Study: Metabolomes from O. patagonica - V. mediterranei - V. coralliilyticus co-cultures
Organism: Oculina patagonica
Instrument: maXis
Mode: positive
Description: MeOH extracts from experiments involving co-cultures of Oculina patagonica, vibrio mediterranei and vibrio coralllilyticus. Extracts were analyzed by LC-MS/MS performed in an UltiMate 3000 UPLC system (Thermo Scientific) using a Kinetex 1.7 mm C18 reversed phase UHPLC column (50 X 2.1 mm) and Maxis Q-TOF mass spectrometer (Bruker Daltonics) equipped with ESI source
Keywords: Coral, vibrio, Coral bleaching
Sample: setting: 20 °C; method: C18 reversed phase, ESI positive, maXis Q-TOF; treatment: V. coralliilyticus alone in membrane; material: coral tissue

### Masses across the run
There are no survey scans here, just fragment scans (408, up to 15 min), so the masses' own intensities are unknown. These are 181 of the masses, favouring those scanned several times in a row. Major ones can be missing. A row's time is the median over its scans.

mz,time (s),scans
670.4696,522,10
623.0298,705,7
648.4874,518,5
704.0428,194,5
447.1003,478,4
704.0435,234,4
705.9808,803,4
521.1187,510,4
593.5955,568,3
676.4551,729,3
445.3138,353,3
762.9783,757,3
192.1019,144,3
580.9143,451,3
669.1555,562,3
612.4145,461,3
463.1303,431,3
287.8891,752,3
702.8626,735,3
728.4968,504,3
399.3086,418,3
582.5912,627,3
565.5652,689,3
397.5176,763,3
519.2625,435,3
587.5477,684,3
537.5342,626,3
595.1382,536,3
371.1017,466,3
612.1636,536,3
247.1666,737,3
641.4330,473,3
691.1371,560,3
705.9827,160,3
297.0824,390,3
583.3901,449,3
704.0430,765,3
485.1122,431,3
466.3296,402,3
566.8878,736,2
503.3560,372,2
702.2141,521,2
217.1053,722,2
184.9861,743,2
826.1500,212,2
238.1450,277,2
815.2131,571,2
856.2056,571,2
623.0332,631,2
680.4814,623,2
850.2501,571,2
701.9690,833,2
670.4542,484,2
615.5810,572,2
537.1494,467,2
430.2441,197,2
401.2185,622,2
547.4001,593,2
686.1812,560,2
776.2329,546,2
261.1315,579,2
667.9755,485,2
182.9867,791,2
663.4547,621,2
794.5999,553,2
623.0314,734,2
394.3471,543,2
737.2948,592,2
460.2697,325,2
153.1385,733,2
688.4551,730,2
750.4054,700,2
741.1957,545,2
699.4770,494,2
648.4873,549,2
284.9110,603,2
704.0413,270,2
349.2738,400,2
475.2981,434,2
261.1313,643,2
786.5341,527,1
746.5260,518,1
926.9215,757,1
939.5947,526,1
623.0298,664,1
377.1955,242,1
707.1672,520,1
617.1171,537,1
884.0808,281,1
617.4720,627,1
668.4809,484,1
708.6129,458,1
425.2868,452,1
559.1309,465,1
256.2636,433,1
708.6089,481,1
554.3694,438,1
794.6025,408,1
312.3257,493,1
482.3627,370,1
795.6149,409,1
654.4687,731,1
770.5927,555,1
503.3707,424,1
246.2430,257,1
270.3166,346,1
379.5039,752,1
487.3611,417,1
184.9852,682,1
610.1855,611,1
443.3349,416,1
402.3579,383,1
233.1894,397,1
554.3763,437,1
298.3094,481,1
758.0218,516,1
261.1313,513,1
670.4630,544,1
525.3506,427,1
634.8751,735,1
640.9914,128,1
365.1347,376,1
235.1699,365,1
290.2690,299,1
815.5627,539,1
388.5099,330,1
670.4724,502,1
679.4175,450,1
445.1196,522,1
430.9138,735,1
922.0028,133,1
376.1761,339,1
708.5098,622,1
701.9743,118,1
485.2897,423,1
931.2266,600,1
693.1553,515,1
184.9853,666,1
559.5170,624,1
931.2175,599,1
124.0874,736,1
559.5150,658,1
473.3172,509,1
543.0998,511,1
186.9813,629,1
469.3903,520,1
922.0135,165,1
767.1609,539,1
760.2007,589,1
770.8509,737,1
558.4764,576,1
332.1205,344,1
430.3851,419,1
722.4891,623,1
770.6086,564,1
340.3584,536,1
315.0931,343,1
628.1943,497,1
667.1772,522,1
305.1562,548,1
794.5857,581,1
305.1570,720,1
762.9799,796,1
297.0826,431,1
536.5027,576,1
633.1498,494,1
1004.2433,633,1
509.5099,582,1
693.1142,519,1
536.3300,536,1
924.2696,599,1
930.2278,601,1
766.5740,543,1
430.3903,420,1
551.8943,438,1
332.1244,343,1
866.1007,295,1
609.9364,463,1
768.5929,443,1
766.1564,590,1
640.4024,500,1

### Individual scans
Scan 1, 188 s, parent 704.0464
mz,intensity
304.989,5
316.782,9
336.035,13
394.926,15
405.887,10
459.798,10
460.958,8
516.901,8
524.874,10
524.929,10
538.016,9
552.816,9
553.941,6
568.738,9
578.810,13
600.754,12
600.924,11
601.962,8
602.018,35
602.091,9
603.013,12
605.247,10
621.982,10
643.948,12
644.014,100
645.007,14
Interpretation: Ion C19H22ClF3N3O20+; neutral C19H21ClF3N3O20, RDBE 9; structure open.
Annotated peaks:
  645.007 C17H17ClF3N2O19+ (loss of C2H5NO)
  644.014 C18H18ClF3NO19+ (loss of CH4N2O)
  621.982 C17H12ClF3N3O17+
  524.874 C7HClF3N2O20+ (loss of C12H21N)

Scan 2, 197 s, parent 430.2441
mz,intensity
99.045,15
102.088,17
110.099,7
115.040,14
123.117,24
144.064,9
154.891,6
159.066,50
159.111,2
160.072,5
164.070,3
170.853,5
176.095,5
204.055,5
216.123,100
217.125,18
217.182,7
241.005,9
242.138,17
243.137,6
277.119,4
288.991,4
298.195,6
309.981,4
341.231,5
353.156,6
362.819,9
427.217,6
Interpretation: Likely COC(=O)CCC(=O)OCCN1C(C)(C)CC(OC(=O)CCC(=O)OC)CC1(C)C (C21H35NO8, [M+H]+). Estimated probability 0.75.
Candidates for C21H35NO8 [M+H]+, with the chance of each:
  COC(=O)CCC(=O)OCCN1C(C)(C)CC(OC(=O)CCC(=O)OC)CC1(C)C, p=0.75
  not listed, p=0.25
Annotated peaks:
  341.231 C19H33O5+ (loss of C2H3NO3)
  242.138 C12H20NO4+ (loss of C9H16O4)
  216.123 C10H18NO4+
  159.066 C7H11O4+ (piece *CCOC(=O)CCC(=O)OC)
  144.064 C6H10NO3+
  123.117 C9H15+
  115.040 C5H7O3+ (piece *C(=O)CCC(=O)OC)
  99.045 C5H7O2+

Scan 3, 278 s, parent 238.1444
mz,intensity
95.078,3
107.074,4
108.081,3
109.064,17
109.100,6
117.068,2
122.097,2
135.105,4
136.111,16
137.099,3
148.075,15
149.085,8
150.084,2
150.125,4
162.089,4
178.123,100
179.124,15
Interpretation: Ion C13H20NO3+, likely [M+H]+ of C13H19NO3; structure open. Estimated probability 0.84.
Annotated peaks:
  178.123 C11H16NO+ (loss of C2H4O2)
  148.075 C9H10NO+ (loss of C4H10O2)
  136.111 C9H14N+ (loss of C4H6O3)
  109.100 C8H13+ (loss of C5H7NO3)
  109.064 C7H9O+ (loss of C6H11NO2)

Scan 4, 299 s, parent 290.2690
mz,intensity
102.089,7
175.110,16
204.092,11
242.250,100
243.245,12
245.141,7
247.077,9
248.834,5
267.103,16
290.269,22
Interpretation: Ion C16H36NO3+, likely [M+H]+ of C16H35NO3; structure open. Estimated probability 0.74.
Annotated peaks:
  290.269 C16H36NO3+ (precursor)
  242.250 C15H32NO+ (loss of CH4O2)

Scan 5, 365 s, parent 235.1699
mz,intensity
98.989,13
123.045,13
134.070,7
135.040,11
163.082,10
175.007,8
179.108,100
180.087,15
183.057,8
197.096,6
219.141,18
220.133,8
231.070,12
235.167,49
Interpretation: Likely 3,5-Ditert-butyl-4-hydroxybenzaldehyde, CC(C)(C)c1cc(C=O)cc(C(C)(C)C)c1O (C15H22O2, [M+H]+). A better scan would help confirm this. Estimated probability 0.85.
Candidates for C15H22O2 [M+H]+, with the chance of each:
  3,5-Ditert-butyl-4-hydroxybenzaldehyde, CC(C)(C)c1cc(C=O)cc(C(C)(C)C)c1O, p=0.85
  3,5-Di-tert-butylsalicylaldehyde, CC(C)(C)c1cc(C=O)c(O)c(C(C)(C)C)c1, p=0.04
  not listed, p=0.11
Annotated peaks:
  235.167 C15H23O2+ (precursor)
  179.108 C11H15O2+ (piece *c1cc(C=O)cc(C(C)(C)C)c1O)
  123.045 C7H7O2+ (loss of C8H16)

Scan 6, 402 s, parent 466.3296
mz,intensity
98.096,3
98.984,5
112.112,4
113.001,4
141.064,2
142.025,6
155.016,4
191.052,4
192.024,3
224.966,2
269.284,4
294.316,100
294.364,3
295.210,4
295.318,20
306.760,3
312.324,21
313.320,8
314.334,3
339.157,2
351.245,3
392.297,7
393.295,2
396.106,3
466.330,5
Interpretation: Ion C23H49NO6P+, likely [M+H]+ of C23H48NO6P; structure open. Estimated probability 0.94. Class: Glycerophospholipids.
Candidates for C23H48NO6P [M+H]+, with the chance of each:
  CCCCCCCCC=CCCCCCCCCNCCOP(=O)(O)OCC(O)CO (in silico), p=0.09
  not listed, p=0.91
Annotated peaks:
  466.330 C23H49NO6P+ (precursor)
  312.324 C20H42NO+ (loss of C3H7O5P)
  294.316 C20H40N+ (loss of C3H9O6P)
  113.001 CH6O4P+
  98.984 H4O4P+

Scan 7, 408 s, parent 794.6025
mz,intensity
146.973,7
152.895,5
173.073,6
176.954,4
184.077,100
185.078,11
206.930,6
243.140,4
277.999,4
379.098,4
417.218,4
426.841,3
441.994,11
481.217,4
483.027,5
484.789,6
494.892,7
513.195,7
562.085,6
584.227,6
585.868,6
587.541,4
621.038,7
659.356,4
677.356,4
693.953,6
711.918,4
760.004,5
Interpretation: Ion C46H85NO7P+, likely [M+H]+ of C46H84NO7P; structure open. Estimated probability 0.75. Class: Glycerophospholipids.
Annotated peaks:
  587.541 C39H71O3+
  243.140 C16H19O2+
  184.077 C12H10NO+

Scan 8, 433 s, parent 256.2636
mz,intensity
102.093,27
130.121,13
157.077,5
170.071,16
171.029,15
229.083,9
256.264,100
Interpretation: Ion C16H34NO+, likely [M+H]+ of C16H33NO; structure open.

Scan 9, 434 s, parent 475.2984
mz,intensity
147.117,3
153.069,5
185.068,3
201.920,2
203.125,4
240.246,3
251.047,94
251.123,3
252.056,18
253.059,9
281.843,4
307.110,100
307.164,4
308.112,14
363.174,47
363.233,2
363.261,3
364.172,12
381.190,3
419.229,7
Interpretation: Ion C28H44O4P+, likely [M+H]+ of C28H43O4P; structure open. Estimated probability 0.88. Class: Organic phosphoric acids and derivatives.
Annotated peaks:
  363.174 C20H28O4P+ (loss of C8H16)
  307.110 C16H20O4P+ (loss of C12H24)

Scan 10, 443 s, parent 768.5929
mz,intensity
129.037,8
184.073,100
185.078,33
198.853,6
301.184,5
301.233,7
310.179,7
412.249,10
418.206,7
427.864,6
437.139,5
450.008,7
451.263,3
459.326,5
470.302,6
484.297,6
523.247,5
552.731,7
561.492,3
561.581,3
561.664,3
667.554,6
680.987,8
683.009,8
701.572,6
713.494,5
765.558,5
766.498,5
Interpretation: [M+H]+ of PC O-36:4, C44H82NO7P (rule-based lipid annotation).
Annotated peaks:
  470.302 C25H45NO5P+
  459.326 C25H48O5P+
  184.073 C5H15NO4P+

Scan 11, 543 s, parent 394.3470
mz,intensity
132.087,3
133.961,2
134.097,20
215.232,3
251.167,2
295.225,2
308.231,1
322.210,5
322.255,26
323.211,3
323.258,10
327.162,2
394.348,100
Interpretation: Tentatively DODPA, CC(C)(C)CC(C)(C)c1ccc(Nc2ccc(C(C)(C)CC(C)(C)C)cc2)cc1 (C28H43N, [M+H]+). Estimated probability 0.66. Class: Benzene and substituted derivatives. A better scan would help confirm this.
Candidates for C28H43N [M+H]+, with the chance of each:
  DODPA, CC(C)(C)CC(C)(C)c1ccc(Nc2ccc(C(C)(C)CC(C)(C)C)cc2)cc1, p=0.66
  CCC(C)CC(C)(C)c1ccc(Nc2ccc(C(C)(C)CC(C)(C)C)cc2)cc1, p=0.06
  not listed, p=0.28
Annotated peaks:
  394.348 C28H44N+ (precursor)
  322.255 C23H32N+ (loss of C5H12)
  134.097 C9H12N+

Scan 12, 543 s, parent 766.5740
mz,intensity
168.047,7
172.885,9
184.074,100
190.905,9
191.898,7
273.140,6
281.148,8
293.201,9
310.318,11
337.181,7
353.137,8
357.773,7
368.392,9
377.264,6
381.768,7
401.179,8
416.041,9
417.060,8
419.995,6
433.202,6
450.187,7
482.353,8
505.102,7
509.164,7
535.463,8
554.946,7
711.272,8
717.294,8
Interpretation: Level 3: PC O-36:5 | C44H80NO7P | [M+H]+. Only the total of carbons and double bonds is known.
Annotated peaks:
  368.392 C24H50NO+

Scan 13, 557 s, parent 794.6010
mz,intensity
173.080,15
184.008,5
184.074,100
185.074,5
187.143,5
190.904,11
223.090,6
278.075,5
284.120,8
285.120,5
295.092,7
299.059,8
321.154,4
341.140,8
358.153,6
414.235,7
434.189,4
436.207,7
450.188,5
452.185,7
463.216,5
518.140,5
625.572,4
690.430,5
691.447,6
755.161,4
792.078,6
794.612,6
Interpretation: Level 3: PC O-38:5 | C46H84NO7P | [M+H]+.
Annotated peaks:
  794.612 C46H85NO7P+ (precursor)
  295.092 C11H20O7P+
  184.074 C5H15NO4P+
  173.080 C8H13O4+

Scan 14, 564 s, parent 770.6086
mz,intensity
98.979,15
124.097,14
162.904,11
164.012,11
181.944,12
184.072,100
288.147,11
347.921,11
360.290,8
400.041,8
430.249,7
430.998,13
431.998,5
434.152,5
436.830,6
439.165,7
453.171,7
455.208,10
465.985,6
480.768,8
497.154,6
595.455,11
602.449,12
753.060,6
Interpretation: Lipid: PC O-36:3 (C44H84NO7P, [M+H]+).
Annotated peaks:
  360.290 C23H38NO2+

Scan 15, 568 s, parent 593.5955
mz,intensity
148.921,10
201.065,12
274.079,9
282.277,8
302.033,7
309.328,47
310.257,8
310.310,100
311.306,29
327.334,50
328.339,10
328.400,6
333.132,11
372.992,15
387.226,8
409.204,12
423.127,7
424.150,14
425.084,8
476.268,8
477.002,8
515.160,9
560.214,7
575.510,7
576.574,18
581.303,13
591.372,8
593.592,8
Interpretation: Ion C38H77N2O2+, likely [M+H]+ of C38H76N2O2; structure open. Estimated probability 0.82.
Candidates for C38H76N2O2 [M+H]+, with the chance of each:
  CCCCCCCCCCCCCCCCCC(=O)NCCNC(=O)CCCCCCCCCCCCCCCCC, p=0.44
  CC(C)CCCCCCCCCCCCCCC(=O)NCCNC(=O)CCCCCCCCCCCCCCC(C)C, p=0.05
  not listed, p=0.51
Annotated peaks:
  593.592 C38H77N2O2+ (precursor)
  576.574 C38H74NO2+ (loss of NH3)
  311.306 C19H39N2O+
  310.310 C20H40NO+
  309.328 C20H41N2+
  282.277 C18H36NO+

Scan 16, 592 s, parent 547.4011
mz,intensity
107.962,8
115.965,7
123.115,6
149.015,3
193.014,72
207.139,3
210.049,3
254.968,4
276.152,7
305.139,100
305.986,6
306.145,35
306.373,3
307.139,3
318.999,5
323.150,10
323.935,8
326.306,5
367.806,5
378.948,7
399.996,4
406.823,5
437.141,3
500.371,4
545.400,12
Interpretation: Ion C33H55O6+, likely [M+H]+ of C33H54O6; structure open. Estimated probability 0.95. Class: Benzene and substituted derivatives.
Candidates for C33H54O6 [M+H]+, with the chance of each:
  Tris(2-ethylhexyl)trimellitate, CCCCC(CC)COC(=O)c1ccc(C(=O)OCC(CC)CCCC)c(C(=O)OCC(CC)CCCC)c1, p=0.27
  trioctyl benzene-1,2,4-tricarboxylate, CCCCCCCCOC(=O)c1ccc(C(=O)OCCCCCCCC)c(C(=O)OCCCCCCCC)c1, p=0.19
  tris(6-methylheptyl) benzene-1,2,4-tricarboxylate, CC(C)CCCCCOC(=O)c1ccc(C(=O)OCCCCCC(C)C)c(C(=O)OCCCCCC(C)C)c1, p=0.05
  trioctan-2-yl benzene-1,2,4-tricarboxylate, CCCCCCC(C)OC(=O)c1ccc(C(=O)OC(C)CCCCCC)c(C(=O)OC(C)CCCCCC)c1, p=0.04
  not listed, p=0.45
Annotated peaks:
  323.150 C17H23O6+
  305.139 C17H21O5+
  193.014 C9H5O5+

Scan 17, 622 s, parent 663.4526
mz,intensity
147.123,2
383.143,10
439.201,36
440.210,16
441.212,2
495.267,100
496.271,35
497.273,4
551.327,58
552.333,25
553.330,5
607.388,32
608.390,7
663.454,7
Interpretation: Putatively Tris(2,4-di-tert-butylphenyl)phosphate (C42H63O4P, [M+H]+): C(C)(C)(C)c1ccc(OP(=O)(Oc2ccc(C(C)(C)C)cc2C(C)(C)C)Oc2ccc(C(C)(C)C)cc2C(C)(C)C)c(C(C)(C)C)c1 No standard was run, so an isomer is possible. (Organic acids and derivatives / Organic phosphoric acids and derivatives).
Annotated peaks:
  663.454 C42H64O4P+ (precursor)
  607.388 C38H56O4P+ (loss of C4H8)
  551.327 C34H48O4P+ (loss of C8H16)
  495.267 C30H40O4P+ (loss of C12H24)
  439.201 C26H32O4P+
  383.143 C22H24O4P+

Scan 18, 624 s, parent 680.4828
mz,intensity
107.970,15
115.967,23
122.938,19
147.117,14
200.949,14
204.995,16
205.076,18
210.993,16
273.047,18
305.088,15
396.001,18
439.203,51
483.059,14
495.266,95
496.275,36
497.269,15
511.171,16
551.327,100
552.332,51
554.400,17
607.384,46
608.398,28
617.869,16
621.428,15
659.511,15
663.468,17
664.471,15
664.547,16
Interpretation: Comes out with scan 17, and the two masses fit one molecule, C42H63O4P, as [M+H]+ there and [M+NH4]+ here. Likely Tris(2,4-di-tert-butylphenyl)phosphate, CC(C)(C)c1ccc(OP(=O)(Oc2ccc(C(C)(C)C)cc2C(C)(C)C)Oc2ccc(C(C)(C)C)cc2C(C)(C)C)c(C(C)(C)C)c1 (C42H63O4P, [M+NH4]+). Estimated probability 0.74. Class: Organic phosphoric acids and derivatives. A better scan would help confirm this.
Candidates for C42H63O4P [M+NH4]+, with the chance of each:
  Tris(2,4-di-tert-butylphenyl)phosphate, CC(C)(C)c1ccc(OP(=O)(Oc2ccc(C(C)(C)C)cc2C(C)(C)C)Oc2ccc(C(C)(C)C)cc2C(C)(C)C)c(C(C)(C)C)c1, p=0.74
  not listed, p=0.26
Annotated peaks:
  551.327 C34H48O4P+ (loss of C8H19N)
  495.266 C30H40O4P+ (loss of C12H27N)
  439.203 C26H32O4P+
  147.117 C11H15+

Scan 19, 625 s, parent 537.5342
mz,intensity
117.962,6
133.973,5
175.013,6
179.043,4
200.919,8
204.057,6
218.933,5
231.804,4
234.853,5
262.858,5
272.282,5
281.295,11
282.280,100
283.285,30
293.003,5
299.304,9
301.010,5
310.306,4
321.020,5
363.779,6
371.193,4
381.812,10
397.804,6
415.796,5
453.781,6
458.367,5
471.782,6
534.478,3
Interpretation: Ion C34H69N2O2+, likely [M+H]+ of C34H68N2O2; structure open. Estimated probability 0.75.
Candidates for C34H68N2O2 [M+H]+, with the chance of each:
  N-[2-(hexadecanoylamino)ethyl]hexadecanamide, CCCCCCCCCCCCCCCC(=O)NCCNC(=O)CCCCCCCCCCCCCCC, p=0.38
  2-hexyl-N-[2-(2-hexyldecanoylamino)ethyl]decanamide, CCCCCCCCC(CCCCCC)C(=O)NCCNC(=O)C(CCCCCC)CCCCCCCC, p=0.04
  not listed, p=0.58
Annotated peaks:
  299.304 C18H39N2O+
  282.280 C18H36NO+
  281.295 C18H37N2+

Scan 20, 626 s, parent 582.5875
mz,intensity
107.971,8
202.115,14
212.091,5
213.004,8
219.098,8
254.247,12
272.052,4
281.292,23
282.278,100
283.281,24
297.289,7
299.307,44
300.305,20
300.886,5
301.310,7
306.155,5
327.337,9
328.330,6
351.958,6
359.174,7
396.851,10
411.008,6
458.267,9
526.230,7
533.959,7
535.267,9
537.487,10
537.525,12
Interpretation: Ion C36H76N3O2+, likely [M+NH4]+ of C36H72N2O2; structure open. A better scan would help confirm this. Estimated probability 0.72.
Candidates for C36H72N2O2 [M+NH4]+, with the chance of each:
  N-[2-(hexadecanoylamino)ethyl]octadecanamide, CCCCCCCCCCCCCCCCCC(=O)NCCNC(=O)CCCCCCCCCCCCCCC, p=0.40
  not listed, p=0.60
Annotated peaks:
  328.330 C19H42N3O+
  327.337 C20H43N2O+
  299.307 C18H39N2O+
  297.289 C18H37N2O+
  282.278 C18H36NO+
  254.247 C16H32NO+

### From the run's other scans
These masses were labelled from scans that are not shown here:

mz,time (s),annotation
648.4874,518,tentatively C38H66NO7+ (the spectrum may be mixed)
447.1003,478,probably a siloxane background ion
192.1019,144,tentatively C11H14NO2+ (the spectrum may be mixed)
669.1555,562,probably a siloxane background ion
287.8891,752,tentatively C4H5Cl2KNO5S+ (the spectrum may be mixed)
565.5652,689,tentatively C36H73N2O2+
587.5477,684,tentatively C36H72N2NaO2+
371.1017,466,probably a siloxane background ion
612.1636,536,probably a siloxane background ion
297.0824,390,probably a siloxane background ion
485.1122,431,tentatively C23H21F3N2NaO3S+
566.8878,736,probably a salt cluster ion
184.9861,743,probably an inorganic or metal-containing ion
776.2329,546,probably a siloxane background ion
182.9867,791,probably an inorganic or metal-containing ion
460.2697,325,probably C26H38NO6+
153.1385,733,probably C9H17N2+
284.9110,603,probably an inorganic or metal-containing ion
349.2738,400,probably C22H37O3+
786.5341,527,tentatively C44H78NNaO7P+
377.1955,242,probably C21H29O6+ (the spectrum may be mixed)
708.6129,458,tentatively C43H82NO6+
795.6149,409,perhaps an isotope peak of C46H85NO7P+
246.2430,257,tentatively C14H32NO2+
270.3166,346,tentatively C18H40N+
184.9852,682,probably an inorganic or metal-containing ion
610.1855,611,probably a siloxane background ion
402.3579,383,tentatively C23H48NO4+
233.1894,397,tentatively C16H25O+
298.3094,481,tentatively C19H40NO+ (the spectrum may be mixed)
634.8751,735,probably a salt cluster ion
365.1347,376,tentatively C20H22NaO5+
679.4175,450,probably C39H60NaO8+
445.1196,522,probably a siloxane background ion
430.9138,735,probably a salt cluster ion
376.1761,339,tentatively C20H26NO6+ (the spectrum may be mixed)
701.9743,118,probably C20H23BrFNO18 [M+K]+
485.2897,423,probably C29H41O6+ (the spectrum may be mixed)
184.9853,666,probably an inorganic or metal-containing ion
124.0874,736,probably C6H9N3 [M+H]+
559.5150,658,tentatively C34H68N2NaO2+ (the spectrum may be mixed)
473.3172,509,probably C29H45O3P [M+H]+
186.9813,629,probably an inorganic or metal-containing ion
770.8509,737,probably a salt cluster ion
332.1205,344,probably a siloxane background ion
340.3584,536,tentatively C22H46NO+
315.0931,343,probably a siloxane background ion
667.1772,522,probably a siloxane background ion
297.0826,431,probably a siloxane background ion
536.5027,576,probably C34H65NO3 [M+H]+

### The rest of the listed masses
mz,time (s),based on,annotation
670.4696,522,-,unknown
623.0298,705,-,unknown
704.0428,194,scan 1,C19H22ClF3N3O20+
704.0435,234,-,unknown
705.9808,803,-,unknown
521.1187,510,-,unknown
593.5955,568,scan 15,probably C38H76N2O2 [M+H]+
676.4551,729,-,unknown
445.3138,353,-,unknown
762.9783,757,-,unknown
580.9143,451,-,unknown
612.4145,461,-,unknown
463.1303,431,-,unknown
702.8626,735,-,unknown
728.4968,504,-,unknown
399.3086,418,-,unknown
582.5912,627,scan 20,probably C36H72N2O2 [M+NH4]+
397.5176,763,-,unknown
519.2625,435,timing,probably [M+2Na-H]+ of the molecule that gives 475.2981 (C28H43O4P)
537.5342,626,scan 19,probably C34H68N2O2 [M+H]+
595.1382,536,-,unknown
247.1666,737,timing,probably [2M+H]+ of the molecule that gives 124.0874 (C6H9N3)
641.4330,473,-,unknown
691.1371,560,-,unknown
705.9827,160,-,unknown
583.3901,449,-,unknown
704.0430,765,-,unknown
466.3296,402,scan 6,probably C23H48NO6P [M+H]+
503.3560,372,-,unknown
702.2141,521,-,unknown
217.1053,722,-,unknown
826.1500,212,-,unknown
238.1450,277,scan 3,probably C13H19NO3 [M+H]+
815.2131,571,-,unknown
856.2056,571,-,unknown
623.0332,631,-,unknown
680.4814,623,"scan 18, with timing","probably [M+NH4]+ of the molecule that gives 663.4547 (putatively Tris(2,4-di-tert-butylphenyl)phosphate), usually a lab contaminant"
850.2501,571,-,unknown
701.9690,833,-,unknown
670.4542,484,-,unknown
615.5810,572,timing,probably [M+Na]+ of the molecule that gives 593.5955 (C38H76N2O2)
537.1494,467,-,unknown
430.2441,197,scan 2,"likely COC(=O)CCC(=O)OCCN1C(C)(C)CC(OC(=O)CCC(=O)OC)CC1(C)C, C21H35NO8 [M+H]+, usually a lab contaminant"
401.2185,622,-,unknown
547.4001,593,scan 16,probably C33H54O6 [M+H]+
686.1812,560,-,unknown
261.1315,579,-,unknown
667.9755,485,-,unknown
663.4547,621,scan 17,"putatively Tris(2,4-di-tert-butylphenyl)phosphate, C42H63O4P [M+H]+, usually a lab contaminant"
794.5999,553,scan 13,"PC O-38:5, C46H84NO7P [M+H]+"
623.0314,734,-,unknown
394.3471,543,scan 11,"tentatively DODPA, C28H43N [M+H]+, usually a lab contaminant"
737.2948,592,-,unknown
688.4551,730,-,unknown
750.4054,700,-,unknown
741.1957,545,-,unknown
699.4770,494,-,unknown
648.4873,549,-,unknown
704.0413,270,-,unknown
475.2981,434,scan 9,probably C28H43O4P [M+H]+
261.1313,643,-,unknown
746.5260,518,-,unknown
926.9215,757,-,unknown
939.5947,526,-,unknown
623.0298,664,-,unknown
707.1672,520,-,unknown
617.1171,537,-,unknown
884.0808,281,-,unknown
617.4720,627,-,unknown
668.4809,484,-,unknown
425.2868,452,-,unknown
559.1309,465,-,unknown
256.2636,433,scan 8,probably C16H33NO [M+H]+
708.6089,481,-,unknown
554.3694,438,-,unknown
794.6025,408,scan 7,probably C46H84NO7P [M+H]+
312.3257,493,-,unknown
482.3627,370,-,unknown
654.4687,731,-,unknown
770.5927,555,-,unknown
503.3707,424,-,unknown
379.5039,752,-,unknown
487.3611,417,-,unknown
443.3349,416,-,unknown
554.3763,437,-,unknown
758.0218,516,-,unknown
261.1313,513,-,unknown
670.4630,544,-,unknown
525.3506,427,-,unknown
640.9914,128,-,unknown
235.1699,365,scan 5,"likely 3,5-Ditert-butyl-4-hydroxybenzaldehyde, C15H22O2 [M+H]+, usually a lab contaminant"
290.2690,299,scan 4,probably C16H35NO3 [M+H]+
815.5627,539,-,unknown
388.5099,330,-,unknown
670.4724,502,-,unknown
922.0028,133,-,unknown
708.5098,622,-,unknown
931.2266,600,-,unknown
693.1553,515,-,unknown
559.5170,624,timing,probably [M+Na]+ of the molecule that gives 537.5342 (C34H68N2O2)
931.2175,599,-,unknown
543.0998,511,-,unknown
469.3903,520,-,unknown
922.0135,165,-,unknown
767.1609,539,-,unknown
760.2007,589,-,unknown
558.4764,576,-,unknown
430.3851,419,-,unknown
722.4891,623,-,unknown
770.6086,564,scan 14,"PC O-36:3, C44H84NO7P [M+H]+"
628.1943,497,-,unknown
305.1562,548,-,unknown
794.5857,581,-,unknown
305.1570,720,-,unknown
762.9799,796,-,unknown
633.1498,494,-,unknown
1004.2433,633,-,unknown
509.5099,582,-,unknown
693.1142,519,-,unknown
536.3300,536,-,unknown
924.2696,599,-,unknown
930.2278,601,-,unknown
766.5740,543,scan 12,"PC O-36:5, C44H80NO7P [M+H]+"
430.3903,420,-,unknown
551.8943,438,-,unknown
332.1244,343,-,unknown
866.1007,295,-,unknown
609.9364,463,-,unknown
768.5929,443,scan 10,"PC O-36:4, C44H82NO7P [M+H]+"
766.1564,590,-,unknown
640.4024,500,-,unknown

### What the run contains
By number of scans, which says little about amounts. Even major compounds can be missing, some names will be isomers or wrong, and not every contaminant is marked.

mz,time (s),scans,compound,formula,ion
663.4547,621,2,"putatively Tris(2,4-di-tert-butylphenyl)phosphate, usually a lab contaminant",C42H63O4P,[M+H]+
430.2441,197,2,"likely COC(=O)CCC(=O)OCCN1C(C)(C)CC(OC(=O)CCC(=O)OC)CC1(C)C, usually a lab contaminant",C21H35NO8,[M+H]+
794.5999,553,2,PC O-38:5,C46H84NO7P,[M+H]+
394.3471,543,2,"tentatively DODPA, usually a lab contaminant",C28H43N,[M+H]+
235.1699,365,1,"likely 3,5-Ditert-butyl-4-hydroxybenzaldehyde, usually a lab contaminant",C15H22O2,[M+H]+
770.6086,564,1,PC O-36:3,C44H84NO7P,[M+H]+
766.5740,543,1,PC O-36:5,C44H80NO7P,[M+H]+
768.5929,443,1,PC O-36:4,C44H82NO7P,[M+H]+